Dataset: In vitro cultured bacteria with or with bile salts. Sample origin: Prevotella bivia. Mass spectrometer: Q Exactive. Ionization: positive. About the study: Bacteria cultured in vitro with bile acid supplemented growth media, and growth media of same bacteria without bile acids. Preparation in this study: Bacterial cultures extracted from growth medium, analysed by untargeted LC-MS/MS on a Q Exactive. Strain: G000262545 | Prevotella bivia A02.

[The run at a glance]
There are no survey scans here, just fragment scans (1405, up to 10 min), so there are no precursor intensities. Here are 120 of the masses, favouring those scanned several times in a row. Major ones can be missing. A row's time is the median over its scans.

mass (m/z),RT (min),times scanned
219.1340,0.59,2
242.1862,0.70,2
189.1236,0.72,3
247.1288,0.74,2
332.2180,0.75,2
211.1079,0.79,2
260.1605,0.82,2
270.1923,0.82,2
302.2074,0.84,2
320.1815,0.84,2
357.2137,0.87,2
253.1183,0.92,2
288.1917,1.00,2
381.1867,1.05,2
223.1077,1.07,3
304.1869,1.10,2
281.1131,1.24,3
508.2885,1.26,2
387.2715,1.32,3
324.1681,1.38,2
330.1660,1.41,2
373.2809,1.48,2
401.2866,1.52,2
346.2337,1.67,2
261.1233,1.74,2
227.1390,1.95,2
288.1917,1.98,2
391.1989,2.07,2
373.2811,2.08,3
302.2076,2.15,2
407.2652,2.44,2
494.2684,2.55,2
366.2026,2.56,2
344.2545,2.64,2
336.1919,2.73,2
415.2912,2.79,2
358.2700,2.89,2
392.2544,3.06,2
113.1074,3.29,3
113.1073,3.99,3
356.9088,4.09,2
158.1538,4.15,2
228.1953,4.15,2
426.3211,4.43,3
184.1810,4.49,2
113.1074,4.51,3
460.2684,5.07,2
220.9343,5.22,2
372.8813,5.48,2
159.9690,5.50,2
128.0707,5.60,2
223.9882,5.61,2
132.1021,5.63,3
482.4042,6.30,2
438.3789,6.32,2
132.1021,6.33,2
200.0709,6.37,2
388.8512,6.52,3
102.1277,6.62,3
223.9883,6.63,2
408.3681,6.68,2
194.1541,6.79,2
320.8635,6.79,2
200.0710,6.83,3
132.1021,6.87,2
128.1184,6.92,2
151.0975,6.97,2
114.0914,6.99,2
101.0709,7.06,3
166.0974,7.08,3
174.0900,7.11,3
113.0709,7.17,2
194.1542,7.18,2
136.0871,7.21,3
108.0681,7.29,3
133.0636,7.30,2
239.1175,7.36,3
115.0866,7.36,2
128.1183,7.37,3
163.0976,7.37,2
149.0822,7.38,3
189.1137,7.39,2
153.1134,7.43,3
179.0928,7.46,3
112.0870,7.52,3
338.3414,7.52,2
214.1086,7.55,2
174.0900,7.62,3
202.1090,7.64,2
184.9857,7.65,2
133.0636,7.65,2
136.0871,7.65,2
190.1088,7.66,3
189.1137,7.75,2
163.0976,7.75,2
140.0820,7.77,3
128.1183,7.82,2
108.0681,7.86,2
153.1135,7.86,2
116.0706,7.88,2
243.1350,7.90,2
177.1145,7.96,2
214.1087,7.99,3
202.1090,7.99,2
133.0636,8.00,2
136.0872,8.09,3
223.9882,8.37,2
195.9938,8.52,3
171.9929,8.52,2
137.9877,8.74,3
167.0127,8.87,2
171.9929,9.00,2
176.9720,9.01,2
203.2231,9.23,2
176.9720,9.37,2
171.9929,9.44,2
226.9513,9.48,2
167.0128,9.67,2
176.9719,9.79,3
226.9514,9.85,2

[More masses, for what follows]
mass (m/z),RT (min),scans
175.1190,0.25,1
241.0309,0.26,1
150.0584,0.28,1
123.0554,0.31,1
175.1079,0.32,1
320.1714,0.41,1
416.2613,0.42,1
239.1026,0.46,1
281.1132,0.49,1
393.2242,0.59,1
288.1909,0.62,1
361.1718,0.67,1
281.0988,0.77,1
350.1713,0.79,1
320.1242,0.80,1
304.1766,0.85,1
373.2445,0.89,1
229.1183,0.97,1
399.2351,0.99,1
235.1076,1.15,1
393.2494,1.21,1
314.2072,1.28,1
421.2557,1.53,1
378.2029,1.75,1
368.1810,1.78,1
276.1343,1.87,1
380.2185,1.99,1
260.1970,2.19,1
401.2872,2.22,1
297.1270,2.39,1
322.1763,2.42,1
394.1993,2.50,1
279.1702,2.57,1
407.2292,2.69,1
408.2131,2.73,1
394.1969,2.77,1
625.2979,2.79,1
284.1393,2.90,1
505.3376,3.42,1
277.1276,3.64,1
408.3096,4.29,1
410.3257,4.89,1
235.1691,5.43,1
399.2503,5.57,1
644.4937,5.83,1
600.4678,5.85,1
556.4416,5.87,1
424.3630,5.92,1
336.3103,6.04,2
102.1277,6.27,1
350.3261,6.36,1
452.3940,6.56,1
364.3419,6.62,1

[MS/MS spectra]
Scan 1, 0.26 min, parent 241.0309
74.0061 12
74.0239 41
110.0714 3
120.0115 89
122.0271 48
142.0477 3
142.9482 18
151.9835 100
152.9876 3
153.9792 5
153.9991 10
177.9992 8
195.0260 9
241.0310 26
Putatively Cystine (C6H12N2O4S2, [M+H]+): NC(CSSCC(N)C(=O)O)C(=O)O. Belongs to Organic acids and derivatives > Carboxylic acids and derivatives.
Peaks: 241.0310: C6H13N2O4S2+ (precursor); 195.0260: C5H11N2O2S2+ (loss of CH2O2); 177.9992: C5H8NO2S2+ (loss of CH5NO2); 153.9991: C3H8NO2S2+ (loss of C3H5NO2); 151.9835: C3H6NO2S2+ (loss of C3H7NO2); 122.0271: C3H8NO2S+; 120.0115: C3H6NO2S+; 74.0239: C2H4NO2+; 74.0061: C2H4NS+

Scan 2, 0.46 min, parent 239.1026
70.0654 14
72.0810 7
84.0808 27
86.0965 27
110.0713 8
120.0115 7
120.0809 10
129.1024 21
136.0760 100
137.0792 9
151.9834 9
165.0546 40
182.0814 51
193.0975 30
C11H14N2O4, [M+H]+: Gly-Tyr or an isomer (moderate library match). OC(=O)C(Cc1ccc(O)cc1)NC(=O)CN.
Peaks: 193.0975: C10H13N2O2+ (loss of CH2O2); 182.0814: C9H12NO3+ (loss of C2H3NO); 165.0546: C9H9O3+ (loss of C2H6N2O); 136.0760: C8H10NO+; 120.0809: C8H10N+; 86.0965: C5H12N+; 84.0808: C5H10N+; 72.0810: C4H10N+; 70.0654: C4H8N+

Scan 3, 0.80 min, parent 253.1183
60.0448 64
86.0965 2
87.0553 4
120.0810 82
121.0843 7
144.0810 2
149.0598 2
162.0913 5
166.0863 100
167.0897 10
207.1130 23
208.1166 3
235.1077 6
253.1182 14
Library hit: Ser-phe; C12H16N2O4; [M+H]+; OCC(N)C(=O)NC(Cc1ccccc1)C(=O)O. Class: Carboxylic acids and derivatives.
Peaks: 253.1182: C12H17N2O4+ (precursor); 235.1077: C12H15N2O3+ (loss of H2O); 207.1130: C11H15N2O2+ (loss of CH2O2); 166.0863: C9H12NO2+ (loss of C3H5NO2); 162.0913: C10H12NO+ (loss of C2H5NO3); 149.0598: C9H9O2+; 144.0810: C10H10N+; 120.0810: C8H10N+ phenylalanine immonium; 87.0553: C3H7N2O+; 86.0965: C5H12N+; 60.0448: C2H6NO+

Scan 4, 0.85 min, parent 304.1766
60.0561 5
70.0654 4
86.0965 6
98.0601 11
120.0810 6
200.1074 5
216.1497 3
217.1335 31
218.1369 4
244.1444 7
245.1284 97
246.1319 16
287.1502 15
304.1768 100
[M+H]+ of C15H21N5O2; probably N=C(N)NCCCC1NC(=O)C(Cc2ccccc2)NC1=O or a near isomer. Likely class: Carboxylic acids and derivatives.
Peaks: 304.1768: C15H22N5O2+ (precursor); 287.1502: C15H19N4O2+ (loss of NH3); 245.1284: C14H17N2O2+ (loss of CH5N3); 244.1444: C14H18N3O+ (loss of CH4N2O); 217.1335: C13H17N2O+ (loss of C2H5N3O); 200.1074: C13H14NO+; 120.0810: C8H10N+; 98.0601: C5H8NO+; 86.0965: C5H12N+; 70.0654: C4H8N+

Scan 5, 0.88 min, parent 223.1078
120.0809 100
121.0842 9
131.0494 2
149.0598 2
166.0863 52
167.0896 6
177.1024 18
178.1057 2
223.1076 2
Putatively Glycyl-L-phenylalanine (C11H14N2O3, [M+H]+): NCC(=O)NC(Cc1ccccc1)C(=O)O.
Peaks: 223.1076: C11H15N2O3+ (precursor); 177.1024: C10H13N2O+ (loss of CH2O2); 166.0863: C9H12NO2+ (loss of C2H3NO); 149.0598: C9H9O2+ (loss of C2H6N2O); 131.0494: C9H7O+ (loss of C2H8N2O2); 120.0809: C8H10N+ phenylalanine immonium

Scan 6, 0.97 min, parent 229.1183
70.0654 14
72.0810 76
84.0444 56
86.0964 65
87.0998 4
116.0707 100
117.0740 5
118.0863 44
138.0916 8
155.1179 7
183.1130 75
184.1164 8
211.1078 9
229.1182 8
C10H16N2O4, seen as [M+H]+. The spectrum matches Pyroglutamylvaline, N1C(=O)CCC1C(=O)NC(C(=O)O)C(C)C (MSI level 2). Belongs to Carboxylic acids and derivatives.
Peaks: 229.1182: C10H17N2O4+ (precursor); 211.1078: C10H15N2O3+ (loss of H2O); 183.1130: C9H15N2O2+ (loss of CH2O2); 155.1179: C8H15N2O+ (loss of C2H2O3); 138.0916: C8H12NO+ (loss of C2H5NO3); 118.0863: C5H12NO2+; 116.0707: C5H10NO2+; 86.0964: C5H12N+; 84.0444: C4H6NO+; 72.0810: C4H10N+ valine immonium; 70.0654: C4H8N+ pyrrolinium (proline/pyrrolidine immonium)

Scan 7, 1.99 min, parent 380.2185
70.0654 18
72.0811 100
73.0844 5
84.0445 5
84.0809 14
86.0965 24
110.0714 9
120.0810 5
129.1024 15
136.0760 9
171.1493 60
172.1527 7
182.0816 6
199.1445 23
Tentatively Val-Val-Tyr, CC(C)C(N)C(=O)NC(C(=O)NC(Cc1ccc(O)cc1)C(=O)O)C(C)C or a related isomer (C19H29N3O5, [M+H]+). Likely class: Polypeptides.
Peaks: 199.1445: C10H19N2O2+; 182.0816: C9H12NO3+; 171.1493: C9H19N2O+; 136.0760: C8H10NO+; 129.1024: C6H13N2O+; 120.0810: C8H10N+; 110.0714: C5H8N3+; 86.0965: C5H12N+; 84.0809: C5H10N+; 84.0445: C4H6NO+; 72.0811: C4H10N+; 70.0654: C4H8N+

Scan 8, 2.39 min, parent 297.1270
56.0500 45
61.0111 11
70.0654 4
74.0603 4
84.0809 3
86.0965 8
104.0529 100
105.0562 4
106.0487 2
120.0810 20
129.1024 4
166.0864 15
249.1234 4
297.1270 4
C14H20N2O3S, seen as [M+H]+. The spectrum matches H-Met-Phe-OH, CSCCC(N)C(=O)NC(Cc1ccccc1)C(=O)O (MSI level 2).
Peaks: 297.1270: C14H21N2O3S+ (precursor); 249.1234: C13H17N2O3+ (loss of CH4S); 166.0864: C9H12NO2+; 120.0810: C8H10N+ phenylalanine immonium; 104.0529: C4H10NS+; 86.0965: C5H12N+; 84.0809: C5H10N+; 74.0603: C3H8NO+; 70.0654: C4H8N+; 61.0111: C2H5S+; 56.0500: C3H6N+

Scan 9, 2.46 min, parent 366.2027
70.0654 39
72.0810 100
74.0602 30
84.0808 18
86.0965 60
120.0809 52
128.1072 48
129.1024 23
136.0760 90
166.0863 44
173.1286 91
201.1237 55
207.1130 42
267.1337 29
Tentatively Ser-Ile-Phe, CCC(C)C(NC(=O)C(N)CO)C(=O)NC(Cc1ccccc1)C(=O)O or a related isomer (C18H27N3O5, [M+H]+). Likely class: Polypeptides.
Peaks: 267.1337: C13H19N2O4+ (loss of C5H9NO); 207.1130: C11H15N2O2+; 201.1237: C9H17N2O3+; 173.1286: C8H17N2O2+; 166.0863: C9H12NO2+; 136.0760: C8H10NO+; 129.1024: C6H13N2O+; 128.1072: C7H14NO+; 120.0809: C8H10N+; 86.0965: C5H12N+; 84.0808: C5H10N+; 74.0602: C3H8NO+; 72.0810: C4H10N+; 70.0654: C4H8N+

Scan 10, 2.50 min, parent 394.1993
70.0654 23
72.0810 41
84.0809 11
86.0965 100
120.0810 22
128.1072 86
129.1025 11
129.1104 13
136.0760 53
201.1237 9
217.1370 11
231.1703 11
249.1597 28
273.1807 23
Tentatively Glu-Val-Phe, CC(C)C(NC(=O)C(N)CCC(=O)O)C(=O)NC(Cc1ccccc1)C(=O)O or a related isomer (C19H27N3O6, [M+H]+).
Peaks: 273.1807: C13H25N2O4+; 249.1597: C14H21N2O2+; 231.1703: C11H23N2O3+; 201.1237: C9H17N2O3+; 136.0760: C8H10NO+; 129.1025: C6H13N2O+; 128.1072: C7H14NO+; 120.0810: C8H10N+; 86.0965: C5H12N+; 84.0809: C5H10N+; 72.0810: C4H10N+; 70.0654: C4H8N+

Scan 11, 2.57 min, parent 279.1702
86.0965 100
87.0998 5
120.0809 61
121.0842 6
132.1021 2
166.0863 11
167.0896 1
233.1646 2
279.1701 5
Tentatively H-Leu-Phe-OH, CC(C)CC(N)C(=O)NC(Cc1ccccc1)C(=O)O or a related isomer (C15H22N2O3, [M+H]+). Likely class: Carboxylic acids and derivatives.
Peaks: 279.1701: C15H23N2O3+ (precursor); 166.0863: C9H12NO2+; 120.0809: C8H10N+; 86.0965: C5H12N+

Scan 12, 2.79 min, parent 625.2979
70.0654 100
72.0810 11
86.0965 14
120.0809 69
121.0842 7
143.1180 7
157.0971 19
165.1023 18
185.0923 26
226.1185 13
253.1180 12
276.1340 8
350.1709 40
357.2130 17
Tentatively NC(=O)CCC(NC(=O)C(N)Cc1ccccc1)C(=O)N1CCCC1C(=O)NC(CO)C(=O)NC(Cc1ccccc1)C(=O)O or a related isomer (C31H40N6O8, [M+H]+). Likely class: Carboxylic acids and derivatives.
Peaks: 357.2130: C16H29N4O5+; 350.1709: C17H24N3O5+; 276.1340: C14H18N3O3+; 253.1180: C12H17N2O4+; 226.1185: C10H16N3O3+; 185.0923: C8H13N2O3+; 165.1023: C9H13N2O+; 157.0971: C7H13N2O2+; 143.1180: C7H15N2O+; 120.0809: C8H10N+; 86.0965: C5H12N+; 72.0810: C4H10N+; 70.0654: C4H8N+

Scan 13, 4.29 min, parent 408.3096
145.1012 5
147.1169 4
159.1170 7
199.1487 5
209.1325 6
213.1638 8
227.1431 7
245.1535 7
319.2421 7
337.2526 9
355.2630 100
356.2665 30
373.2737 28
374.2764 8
Tentatively 7alpha-hydroxy-3-oxo-5beta-cholan-24-oate, CC(CCC(=O)O)C1CCC2C3C(O)CC4CC(=O)CCC4(C)C3CCC12C or a related isomer (C24H38O4, [M+NH4]+). Likely class: Steroids and steroid derivatives.
Peaks: 373.2737: C24H37O3+ (loss of H2O + NH3); 355.2630: C24H35O2+ (loss of 2 H2O + NH3); 337.2526: C24H33O+; 319.2421: C24H31+; 213.1638: C16H21+; 209.1325: C16H17+; 199.1487: C15H19+; 159.1170: C12H15+; 147.1169: C11H15+; 145.1012: C11H13+

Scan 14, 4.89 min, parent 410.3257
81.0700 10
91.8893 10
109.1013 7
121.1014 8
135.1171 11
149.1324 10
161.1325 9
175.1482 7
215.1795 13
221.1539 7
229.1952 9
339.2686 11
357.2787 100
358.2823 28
[M+NH4]+ of C24H40O4. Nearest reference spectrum Deoxycholic acid, CC(CCC(=O)O)C1CCC2C3CCC4CC(O)CCC4(C)C3CC(O)C12C; the fit is partial, so an isomer is as likely. The spectrum does not separate it from ChenoDeoxyCholic acid (CC(CCC(=O)O)C1CCC2C3C(O)CC4CC(O)CCC4(C)C3CCC12C).
Peaks: 357.2787: C24H37O2+ (loss of 2 H2O + NH3); 339.2686: C24H35O+; 221.1539: C14H21O2+; 215.1795: C16H23+; 175.1482: C13H19+; 161.1325: C12H17+; 149.1324: C11H17+; 135.1171: C10H15+; 121.1014: C9H13+; 109.1013: C8H13+; 81.0700: C6H9+

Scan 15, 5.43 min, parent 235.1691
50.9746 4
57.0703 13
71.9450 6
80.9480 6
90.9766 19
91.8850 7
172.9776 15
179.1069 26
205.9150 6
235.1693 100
[M+H]+ of C15H22O2, probably 3,5-Ditert-butyl-4-hydroxybenzaldehyde, CC(C)(C)c1cc(C=O)cc(C(C)(C)C)c1O.

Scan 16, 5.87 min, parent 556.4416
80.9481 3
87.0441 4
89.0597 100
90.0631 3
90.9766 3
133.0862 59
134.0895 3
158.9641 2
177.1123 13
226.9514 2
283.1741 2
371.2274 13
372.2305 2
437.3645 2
[M+NH4]+ of C28H58O9; probably Octaethylene glycol monododecyl ether, CCCCCCCCCCCCOCCOCCOCCOCCOCCOCCOCCOCCO or a near isomer. Likely class: Organooxygen compounds.
Peaks: 371.2274: C16H35O9+; 177.1123: C8H17O4+; 133.0862: C6H13O3+; 89.0597: C4H9O2+

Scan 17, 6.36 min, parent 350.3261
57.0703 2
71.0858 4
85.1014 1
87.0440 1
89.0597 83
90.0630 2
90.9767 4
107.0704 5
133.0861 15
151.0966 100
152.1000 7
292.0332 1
Tentatively 2-[2-(2-tridecoxyethoxy)ethoxy]ethanol, CCCCCCCCCCCCCOCCOCCOCCO or a related isomer (C19H40O4, [M+NH4]+). Likely class: Organooxygen compounds.
Peaks: 151.0966: C6H15O4+; 107.0704: C4H11O3+

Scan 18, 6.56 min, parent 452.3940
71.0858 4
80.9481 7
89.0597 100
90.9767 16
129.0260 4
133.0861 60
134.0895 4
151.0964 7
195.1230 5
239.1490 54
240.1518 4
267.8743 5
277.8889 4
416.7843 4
[M+NH4]+ of C24H50O6; probably CCCCCCCCCCCCCCOCCOCCOCCOCCOCCO or a near isomer. Likely class: Organooxygen compounds.
Peaks: 239.1490: C10H23O6+; 195.1230: C8H19O5+; 151.0964: C6H15O4+

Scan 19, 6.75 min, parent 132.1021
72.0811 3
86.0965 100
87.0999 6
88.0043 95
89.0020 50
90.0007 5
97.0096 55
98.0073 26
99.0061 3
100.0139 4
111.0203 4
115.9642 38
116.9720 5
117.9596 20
Tentatively Leucine, CC(C)CC(N)C(=O)O or a related isomer (C6H13NO2, [M+H]+). Much of the strong signal is not assigned to this ion.

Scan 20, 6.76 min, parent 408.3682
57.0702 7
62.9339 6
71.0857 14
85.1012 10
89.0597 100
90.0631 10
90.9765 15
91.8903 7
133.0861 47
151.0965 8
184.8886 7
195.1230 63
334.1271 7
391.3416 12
Tentatively 2-[2-[2-(2-tetradecoxyethoxy)ethoxy]ethoxy]ethanol, CCCCCCCCCCCCCCOCCOCCOCCOCCO or a related isomer (C22H46O5, [M+NH4]+). Likely class: Organooxygen compounds.
Peaks: 391.3416: C22H47O5+ (loss of NH3); 195.1230: C8H19O5+; 151.0965: C6H15O4+; 85.1012: C6H13+; 71.0857: C5H11+; 57.0702: C4H9+

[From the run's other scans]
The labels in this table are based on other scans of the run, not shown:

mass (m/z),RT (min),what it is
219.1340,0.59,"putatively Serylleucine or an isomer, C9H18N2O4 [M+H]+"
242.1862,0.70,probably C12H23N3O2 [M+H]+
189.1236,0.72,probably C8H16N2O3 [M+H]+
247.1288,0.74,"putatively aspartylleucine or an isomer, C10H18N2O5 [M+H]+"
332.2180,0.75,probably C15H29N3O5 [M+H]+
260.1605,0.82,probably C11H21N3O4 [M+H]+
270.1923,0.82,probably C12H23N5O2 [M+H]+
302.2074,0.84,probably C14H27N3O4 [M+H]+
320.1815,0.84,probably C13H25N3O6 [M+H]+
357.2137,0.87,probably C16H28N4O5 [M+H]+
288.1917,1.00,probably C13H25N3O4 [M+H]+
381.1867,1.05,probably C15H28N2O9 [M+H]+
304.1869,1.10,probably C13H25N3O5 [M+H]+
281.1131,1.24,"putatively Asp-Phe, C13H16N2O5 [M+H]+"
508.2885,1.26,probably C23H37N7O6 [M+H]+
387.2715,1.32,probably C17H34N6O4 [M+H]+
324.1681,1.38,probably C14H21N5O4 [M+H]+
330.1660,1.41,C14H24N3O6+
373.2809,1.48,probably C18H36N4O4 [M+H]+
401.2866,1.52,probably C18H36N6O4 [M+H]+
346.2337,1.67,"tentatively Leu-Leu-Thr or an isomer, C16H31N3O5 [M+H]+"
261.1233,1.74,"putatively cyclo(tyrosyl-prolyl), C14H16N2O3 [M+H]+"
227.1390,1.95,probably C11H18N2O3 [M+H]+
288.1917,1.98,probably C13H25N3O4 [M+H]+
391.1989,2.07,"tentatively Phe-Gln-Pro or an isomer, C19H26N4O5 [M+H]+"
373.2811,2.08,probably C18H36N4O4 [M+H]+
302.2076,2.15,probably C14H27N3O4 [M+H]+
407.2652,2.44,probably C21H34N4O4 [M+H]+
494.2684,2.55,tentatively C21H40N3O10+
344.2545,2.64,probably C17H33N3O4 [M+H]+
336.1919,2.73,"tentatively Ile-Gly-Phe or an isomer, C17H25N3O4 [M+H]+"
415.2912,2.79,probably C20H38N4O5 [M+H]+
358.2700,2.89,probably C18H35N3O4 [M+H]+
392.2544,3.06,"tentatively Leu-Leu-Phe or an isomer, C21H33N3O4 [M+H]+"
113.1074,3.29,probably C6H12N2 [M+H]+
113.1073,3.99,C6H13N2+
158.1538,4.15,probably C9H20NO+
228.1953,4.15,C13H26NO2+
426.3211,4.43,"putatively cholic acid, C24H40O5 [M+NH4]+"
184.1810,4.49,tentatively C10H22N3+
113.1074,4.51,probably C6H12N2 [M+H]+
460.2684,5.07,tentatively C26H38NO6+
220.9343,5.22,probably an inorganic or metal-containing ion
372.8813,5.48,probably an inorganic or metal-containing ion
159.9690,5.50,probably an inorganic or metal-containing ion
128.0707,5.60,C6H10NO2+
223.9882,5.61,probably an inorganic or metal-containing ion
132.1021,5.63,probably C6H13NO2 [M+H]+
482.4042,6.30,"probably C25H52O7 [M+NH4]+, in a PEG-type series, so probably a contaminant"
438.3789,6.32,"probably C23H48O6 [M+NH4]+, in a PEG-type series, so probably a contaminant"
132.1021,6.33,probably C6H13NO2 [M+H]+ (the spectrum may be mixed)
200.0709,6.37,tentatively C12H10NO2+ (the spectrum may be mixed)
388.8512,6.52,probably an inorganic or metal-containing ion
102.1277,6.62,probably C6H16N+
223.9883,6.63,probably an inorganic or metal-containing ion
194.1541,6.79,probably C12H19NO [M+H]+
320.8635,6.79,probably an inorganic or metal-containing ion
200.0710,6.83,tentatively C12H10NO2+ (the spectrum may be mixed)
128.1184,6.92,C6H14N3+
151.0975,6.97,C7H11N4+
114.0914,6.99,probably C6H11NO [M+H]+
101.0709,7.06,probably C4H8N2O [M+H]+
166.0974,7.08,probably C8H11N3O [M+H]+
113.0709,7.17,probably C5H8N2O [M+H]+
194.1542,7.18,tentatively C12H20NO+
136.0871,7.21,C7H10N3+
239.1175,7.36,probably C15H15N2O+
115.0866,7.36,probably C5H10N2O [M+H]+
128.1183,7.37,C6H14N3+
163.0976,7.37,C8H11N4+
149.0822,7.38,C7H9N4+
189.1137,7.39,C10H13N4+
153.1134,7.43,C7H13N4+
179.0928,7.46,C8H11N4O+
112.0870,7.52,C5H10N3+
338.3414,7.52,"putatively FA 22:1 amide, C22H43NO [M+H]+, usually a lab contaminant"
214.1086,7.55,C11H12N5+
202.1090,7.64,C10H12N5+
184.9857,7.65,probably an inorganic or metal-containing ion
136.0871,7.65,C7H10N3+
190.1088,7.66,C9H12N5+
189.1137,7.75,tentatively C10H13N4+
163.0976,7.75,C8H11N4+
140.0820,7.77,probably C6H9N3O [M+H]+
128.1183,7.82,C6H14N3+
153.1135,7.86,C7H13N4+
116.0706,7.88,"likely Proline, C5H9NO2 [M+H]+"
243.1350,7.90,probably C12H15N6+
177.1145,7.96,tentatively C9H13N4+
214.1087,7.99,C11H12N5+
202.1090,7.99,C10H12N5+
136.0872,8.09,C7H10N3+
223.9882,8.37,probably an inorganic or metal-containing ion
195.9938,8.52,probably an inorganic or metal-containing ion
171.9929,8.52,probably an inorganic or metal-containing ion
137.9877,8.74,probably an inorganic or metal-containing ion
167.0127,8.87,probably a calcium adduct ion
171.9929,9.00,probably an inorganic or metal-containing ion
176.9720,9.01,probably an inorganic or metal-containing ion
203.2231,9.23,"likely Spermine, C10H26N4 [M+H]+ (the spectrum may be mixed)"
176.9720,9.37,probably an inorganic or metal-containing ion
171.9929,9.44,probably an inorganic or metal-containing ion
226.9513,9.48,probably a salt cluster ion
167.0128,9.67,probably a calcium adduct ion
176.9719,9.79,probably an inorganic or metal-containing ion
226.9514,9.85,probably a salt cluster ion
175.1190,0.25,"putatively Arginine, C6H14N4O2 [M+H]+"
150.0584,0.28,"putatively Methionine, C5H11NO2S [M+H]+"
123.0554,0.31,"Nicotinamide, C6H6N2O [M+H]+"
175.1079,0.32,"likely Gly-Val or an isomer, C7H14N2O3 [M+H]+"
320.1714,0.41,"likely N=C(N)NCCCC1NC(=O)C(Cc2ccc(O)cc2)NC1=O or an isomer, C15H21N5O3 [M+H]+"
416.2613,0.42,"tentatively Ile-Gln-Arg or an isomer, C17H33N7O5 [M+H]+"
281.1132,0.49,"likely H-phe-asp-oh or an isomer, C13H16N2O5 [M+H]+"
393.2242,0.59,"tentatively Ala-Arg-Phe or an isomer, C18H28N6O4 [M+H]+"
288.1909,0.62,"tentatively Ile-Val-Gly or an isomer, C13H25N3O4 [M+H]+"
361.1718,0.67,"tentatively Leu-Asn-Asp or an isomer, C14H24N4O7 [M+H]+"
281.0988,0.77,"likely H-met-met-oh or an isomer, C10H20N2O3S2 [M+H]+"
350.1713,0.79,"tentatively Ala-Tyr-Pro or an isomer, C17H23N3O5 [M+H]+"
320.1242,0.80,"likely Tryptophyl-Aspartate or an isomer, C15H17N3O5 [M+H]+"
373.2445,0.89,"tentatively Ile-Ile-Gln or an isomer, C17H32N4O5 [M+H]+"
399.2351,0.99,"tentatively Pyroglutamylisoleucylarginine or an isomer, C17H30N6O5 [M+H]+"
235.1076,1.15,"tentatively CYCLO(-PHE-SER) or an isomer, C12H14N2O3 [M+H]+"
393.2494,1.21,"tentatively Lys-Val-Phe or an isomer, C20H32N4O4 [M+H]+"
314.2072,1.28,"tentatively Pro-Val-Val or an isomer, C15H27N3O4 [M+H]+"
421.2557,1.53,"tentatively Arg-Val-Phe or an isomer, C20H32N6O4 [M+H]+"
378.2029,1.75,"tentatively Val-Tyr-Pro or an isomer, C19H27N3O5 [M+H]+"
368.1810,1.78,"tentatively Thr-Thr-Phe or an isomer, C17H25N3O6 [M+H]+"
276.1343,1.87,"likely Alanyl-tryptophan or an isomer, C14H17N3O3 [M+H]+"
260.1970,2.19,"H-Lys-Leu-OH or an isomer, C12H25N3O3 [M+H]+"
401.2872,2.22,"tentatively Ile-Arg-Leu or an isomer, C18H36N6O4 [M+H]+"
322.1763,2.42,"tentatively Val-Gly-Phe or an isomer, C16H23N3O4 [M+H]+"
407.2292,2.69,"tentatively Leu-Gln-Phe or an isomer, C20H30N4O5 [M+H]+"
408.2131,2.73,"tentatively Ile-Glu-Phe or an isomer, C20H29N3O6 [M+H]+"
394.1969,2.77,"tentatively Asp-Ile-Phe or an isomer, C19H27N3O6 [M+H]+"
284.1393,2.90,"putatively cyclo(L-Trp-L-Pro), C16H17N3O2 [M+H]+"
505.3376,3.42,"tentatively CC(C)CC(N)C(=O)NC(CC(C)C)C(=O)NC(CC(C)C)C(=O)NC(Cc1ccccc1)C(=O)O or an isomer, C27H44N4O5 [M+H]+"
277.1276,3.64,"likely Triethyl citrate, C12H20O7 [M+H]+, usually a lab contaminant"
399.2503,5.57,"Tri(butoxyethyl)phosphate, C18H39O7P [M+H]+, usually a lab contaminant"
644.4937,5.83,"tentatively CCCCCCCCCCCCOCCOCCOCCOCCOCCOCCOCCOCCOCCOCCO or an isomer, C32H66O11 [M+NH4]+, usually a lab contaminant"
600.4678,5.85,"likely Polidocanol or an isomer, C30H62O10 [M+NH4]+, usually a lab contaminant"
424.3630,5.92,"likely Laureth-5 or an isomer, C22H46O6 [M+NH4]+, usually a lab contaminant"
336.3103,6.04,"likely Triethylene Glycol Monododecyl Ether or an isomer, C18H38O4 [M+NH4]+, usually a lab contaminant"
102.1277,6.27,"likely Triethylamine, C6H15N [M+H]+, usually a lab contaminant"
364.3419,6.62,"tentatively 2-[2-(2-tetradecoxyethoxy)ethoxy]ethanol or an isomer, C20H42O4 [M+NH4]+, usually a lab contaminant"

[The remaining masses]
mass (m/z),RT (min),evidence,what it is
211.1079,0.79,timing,probably [M+H-2H2O]+ of the molecule that gives 247.1288 (putatively aspartylleucine or an isomer)
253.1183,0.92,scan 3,"putatively Ser-phe, C12H16N2O4 [M+H]+"
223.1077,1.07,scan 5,"putatively Glycyl-L-phenylalanine, C11H14N2O3 [M+H]+"
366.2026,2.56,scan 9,"tentatively Ser-Ile-Phe or an isomer, C18H27N3O5 [M+H]+"
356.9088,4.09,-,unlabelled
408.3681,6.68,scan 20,"tentatively 2-[2-[2-(2-tetradecoxyethoxy)ethoxy]ethoxy]ethanol or an isomer, C22H46O5 [M+NH4]+, usually a lab contaminant"
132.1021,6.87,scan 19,"tentatively Leucine or an isomer, C6H13NO2 [M+H]+ (the spectrum may be mixed)"
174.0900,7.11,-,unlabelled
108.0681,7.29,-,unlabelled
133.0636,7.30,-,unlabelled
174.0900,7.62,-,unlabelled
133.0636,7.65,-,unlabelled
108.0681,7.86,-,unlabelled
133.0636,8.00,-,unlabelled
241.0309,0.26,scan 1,"putatively Cystine, C6H12N2O4S2 [M+H]+"
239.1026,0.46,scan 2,"tentatively Gly-Tyr or an isomer, C11H14N2O4 [M+H]+"
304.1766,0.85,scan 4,"likely N=C(N)NCCCC1NC(=O)C(Cc2ccccc2)NC1=O or an isomer, C15H21N5O2 [M+H]+"
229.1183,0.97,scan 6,"putatively Pyroglutamylvaline, C10H16N2O4 [M+H]+"
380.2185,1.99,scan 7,"tentatively Val-Val-Tyr or an isomer, C19H29N3O5 [M+H]+"
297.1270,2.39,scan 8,"putatively H-Met-Phe-OH, C14H20N2O3S [M+H]+"
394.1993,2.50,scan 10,"tentatively Glu-Val-Phe or an isomer, C19H27N3O6 [M+H]+"
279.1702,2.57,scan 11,"tentatively H-Leu-Phe-OH or an isomer, C15H22N2O3 [M+H]+"
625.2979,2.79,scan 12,"tentatively NC(=O)CCC(NC(=O)C(N)Cc1ccccc1)C(=O)N1CCCC1C(=O)NC(CO)C(=O)NC(Cc1ccccc1)C(=O)O or an isomer, C31H40N6O8 [M+H]+"
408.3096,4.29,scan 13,"tentatively 7alpha-hydroxy-3-oxo-5beta-cholan-24-oate or an isomer, C24H38O4 [M+NH4]+"
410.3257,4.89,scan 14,"tentatively Deoxycholic acid or an isomer, C24H40O4 [M+NH4]+"
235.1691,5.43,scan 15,"likely 3,5-Ditert-butyl-4-hydroxybenzaldehyde, C15H22O2 [M+H]+, usually a lab contaminant"
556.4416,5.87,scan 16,"likely Octaethylene glycol monododecyl ether or an isomer, C28H58O9 [M+NH4]+, usually a lab contaminant"
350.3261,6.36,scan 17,"tentatively 2-[2-(2-tridecoxyethoxy)ethoxy]ethanol or an isomer, C19H40O4 [M+NH4]+, usually a lab contaminant"
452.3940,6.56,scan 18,"likely CCCCCCCCCCCCCCOCCOCCOCCOCCOCCO or an isomer, C24H50O6 [M+NH4]+, usually a lab contaminant"

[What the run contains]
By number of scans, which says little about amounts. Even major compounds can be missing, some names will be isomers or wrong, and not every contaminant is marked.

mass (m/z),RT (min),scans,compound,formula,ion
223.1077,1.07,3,putatively Glycyl-L-phenylalanine,C11H14N2O3,[M+H]+
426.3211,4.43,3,putatively cholic acid,C24H40O5,[M+NH4]+
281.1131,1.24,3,putatively Asp-Phe,C13H16N2O5,[M+H]+
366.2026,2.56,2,tentatively Ser-Ile-Phe or an isomer,C18H27N3O5,[M+H]+
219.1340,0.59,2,putatively Serylleucine or an isomer,C9H18N2O4,[M+H]+
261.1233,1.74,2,putatively cyclo(tyrosyl-prolyl),C14H16N2O3,[M+H]+
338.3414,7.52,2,"putatively FA 22:1 amide, usually a lab contaminant",C22H43NO,[M+H]+
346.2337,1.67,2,tentatively Leu-Leu-Thr or an isomer,C16H31N3O5,[M+H]+
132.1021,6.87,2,tentatively Leucine or an isomer (the spectrum may be mixed),C6H13NO2,[M+H]+
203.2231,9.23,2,likely Spermine (the spectrum may be mixed),C10H26N4,[M+H]+
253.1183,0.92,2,putatively Ser-phe,C12H16N2O4,[M+H]+
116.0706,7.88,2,likely Proline,C5H9NO2,[M+H]+
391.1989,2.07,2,tentatively Phe-Gln-Pro or an isomer,C19H26N4O5,[M+H]+
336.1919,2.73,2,tentatively Ile-Gly-Phe or an isomer,C17H25N3O4,[M+H]+
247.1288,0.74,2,putatively aspartylleucine or an isomer,C10H18N2O5,[M+H]+
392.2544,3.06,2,tentatively Leu-Leu-Phe or an isomer,C21H33N3O4,[M+H]+
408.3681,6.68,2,"tentatively 2-[2-[2-(2-tetradecoxyethoxy)ethoxy]ethoxy]ethanol or an isomer, usually a lab contaminant",C22H46O5,[M+NH4]+
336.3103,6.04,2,"likely Triethylene Glycol Monododecyl Ether or an isomer, usually a lab contaminant",C18H38O4,[M+NH4]+
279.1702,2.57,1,tentatively H-Leu-Phe-OH or an isomer,C15H22N2O3,[M+H]+
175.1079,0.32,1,likely Gly-Val or an isomer,C7H14N2O3,[M+H]+
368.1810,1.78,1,tentatively Thr-Thr-Phe or an isomer,C17H25N3O6,[M+H]+
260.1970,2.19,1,H-Lys-Leu-OH or an isomer,C12H25N3O3,[M+H]+
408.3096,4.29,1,tentatively 7alpha-hydroxy-3-oxo-5beta-cholan-24-oate or an isomer,C24H38O4,[M+NH4]+
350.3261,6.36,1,"tentatively 2-[2-(2-tridecoxyethoxy)ethoxy]ethanol or an isomer, usually a lab contaminant",C19H40O4,[M+NH4]+
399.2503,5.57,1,"Tri(butoxyethyl)phosphate, usually a lab contaminant",C18H39O7P,[M+H]+
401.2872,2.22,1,tentatively Ile-Arg-Leu or an isomer,C18H36N6O4,[M+H]+
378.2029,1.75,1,tentatively Val-Tyr-Pro or an isomer,C19H27N3O5,[M+H]+
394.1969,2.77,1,tentatively Asp-Ile-Phe or an isomer,C19H27N3O6,[M+H]+
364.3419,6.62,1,"tentatively 2-[2-(2-tetradecoxyethoxy)ethoxy]ethanol or an isomer, usually a lab contaminant",C20H42O4,[M+NH4]+
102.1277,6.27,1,"likely Triethylamine, usually a lab contaminant",C6H15N,[M+H]+
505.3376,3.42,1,tentatively CC(C)CC(N)C(=O)NC(CC(C)C)C(=O)NC(CC(C)C)C(=O)NC(Cc1ccccc1)C(=O)O or an isomer,C27H44N4O5,[M+H]+
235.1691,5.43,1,"likely 3,5-Ditert-butyl-4-hydroxybenzaldehyde, usually a lab contaminant",C15H22O2,[M+H]+
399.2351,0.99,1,tentatively Pyroglutamylisoleucylarginine or an isomer,C17H30N6O5,[M+H]+
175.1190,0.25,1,putatively Arginine,C6H14N4O2,[M+H]+
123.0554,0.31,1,Nicotinamide,C6H6N2O,[M+H]+
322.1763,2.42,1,tentatively Val-Gly-Phe or an isomer,C16H23N3O4,[M+H]+
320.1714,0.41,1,likely N=C(N)NCCCC1NC(=O)C(Cc2ccc(O)cc2)NC1=O or an isomer,C15H21N5O3,[M+H]+
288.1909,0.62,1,tentatively Ile-Val-Gly or an isomer,C13H25N3O4,[M+H]+
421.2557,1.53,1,tentatively Arg-Val-Phe or an isomer,C20H32N6O4,[M+H]+
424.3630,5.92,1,"likely Laureth-5 or an isomer, usually a lab contaminant",C22H46O6,[M+NH4]+
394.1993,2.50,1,tentatively Glu-Val-Phe or an isomer,C19H27N3O6,[M+H]+
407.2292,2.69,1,tentatively Leu-Gln-Phe or an isomer,C20H30N4O5,[M+H]+
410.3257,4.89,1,tentatively Deoxycholic acid or an isomer,C24H40O4,[M+NH4]+
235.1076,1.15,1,tentatively CYCLO(-PHE-SER) or an isomer,C12H14N2O3,[M+H]+
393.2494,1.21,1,tentatively Lys-Val-Phe or an isomer,C20H32N4O4,[M+H]+
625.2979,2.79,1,tentatively NC(=O)CCC(NC(=O)C(N)Cc1ccccc1)C(=O)N1CCCC1C(=O)NC(CO)C(=O)NC(Cc1ccccc1)C(=O)O or an isomer,C31H40N6O8,[M+H]+
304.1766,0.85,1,likely N=C(N)NCCCC1NC(=O)C(Cc2ccccc2)NC1=O or an isomer,C15H21N5O2,[M+H]+
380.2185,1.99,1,tentatively Val-Val-Tyr or an isomer,C19H29N3O5,[M+H]+
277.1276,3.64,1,"likely Triethyl citrate, usually a lab contaminant",C12H20O7,[M+H]+
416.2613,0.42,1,tentatively Ile-Gln-Arg or an isomer,C17H33N7O5,[M+H]+
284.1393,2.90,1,putatively cyclo(L-Trp-L-Pro),C16H17N3O2,[M+H]+
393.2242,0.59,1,tentatively Ala-Arg-Phe or an isomer,C18H28N6O4,[M+H]+
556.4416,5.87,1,"likely Octaethylene glycol monododecyl ether or an isomer, usually a lab contaminant",C28H58O9,[M+NH4]+
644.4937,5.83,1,"tentatively CCCCCCCCCCCCOCCOCCOCCOCCOCCOCCOCCOCCOCCOCCO or an isomer, usually a lab contaminant",C32H66O11,[M+NH4]+
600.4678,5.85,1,"likely Polidocanol or an isomer, usually a lab contaminant",C30H62O10,[M+NH4]+
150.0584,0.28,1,putatively Methionine,C5H11NO2S,[M+H]+
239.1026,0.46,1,tentatively Gly-Tyr or an isomer,C11H14N2O4,[M+H]+
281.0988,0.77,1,likely H-met-met-oh or an isomer,C10H20N2O3S2,[M+H]+
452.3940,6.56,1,"likely CCCCCCCCCCCCCCOCCOCCOCCOCCOCCO or an isomer, usually a lab contaminant",C24H50O6,[M+NH4]+
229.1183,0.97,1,putatively Pyroglutamylvaline,C10H16N2O4,[M+H]+
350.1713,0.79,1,tentatively Ala-Tyr-Pro or an isomer,C17H23N3O5,[M+H]+
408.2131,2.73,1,tentatively Ile-Glu-Phe or an isomer,C20H29N3O6,[M+H]+
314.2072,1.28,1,tentatively Pro-Val-Val or an isomer,C15H27N3O4,[M+H]+
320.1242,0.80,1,likely Tryptophyl-Aspartate or an isomer,C15H17N3O5,[M+H]+
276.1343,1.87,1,likely Alanyl-tryptophan or an isomer,C14H17N3O3,[M+H]+
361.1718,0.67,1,tentatively Leu-Asn-Asp or an isomer,C14H24N4O7,[M+H]+
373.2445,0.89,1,tentatively Ile-Ile-Gln or an isomer,C17H32N4O5,[M+H]+
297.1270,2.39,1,putatively H-Met-Phe-OH,C14H20N2O3S,[M+H]+
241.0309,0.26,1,putatively Cystine,C6H12N2O4S2,[M+H]+
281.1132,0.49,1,likely H-phe-asp-oh or an isomer,C13H16N2O5,[M+H]+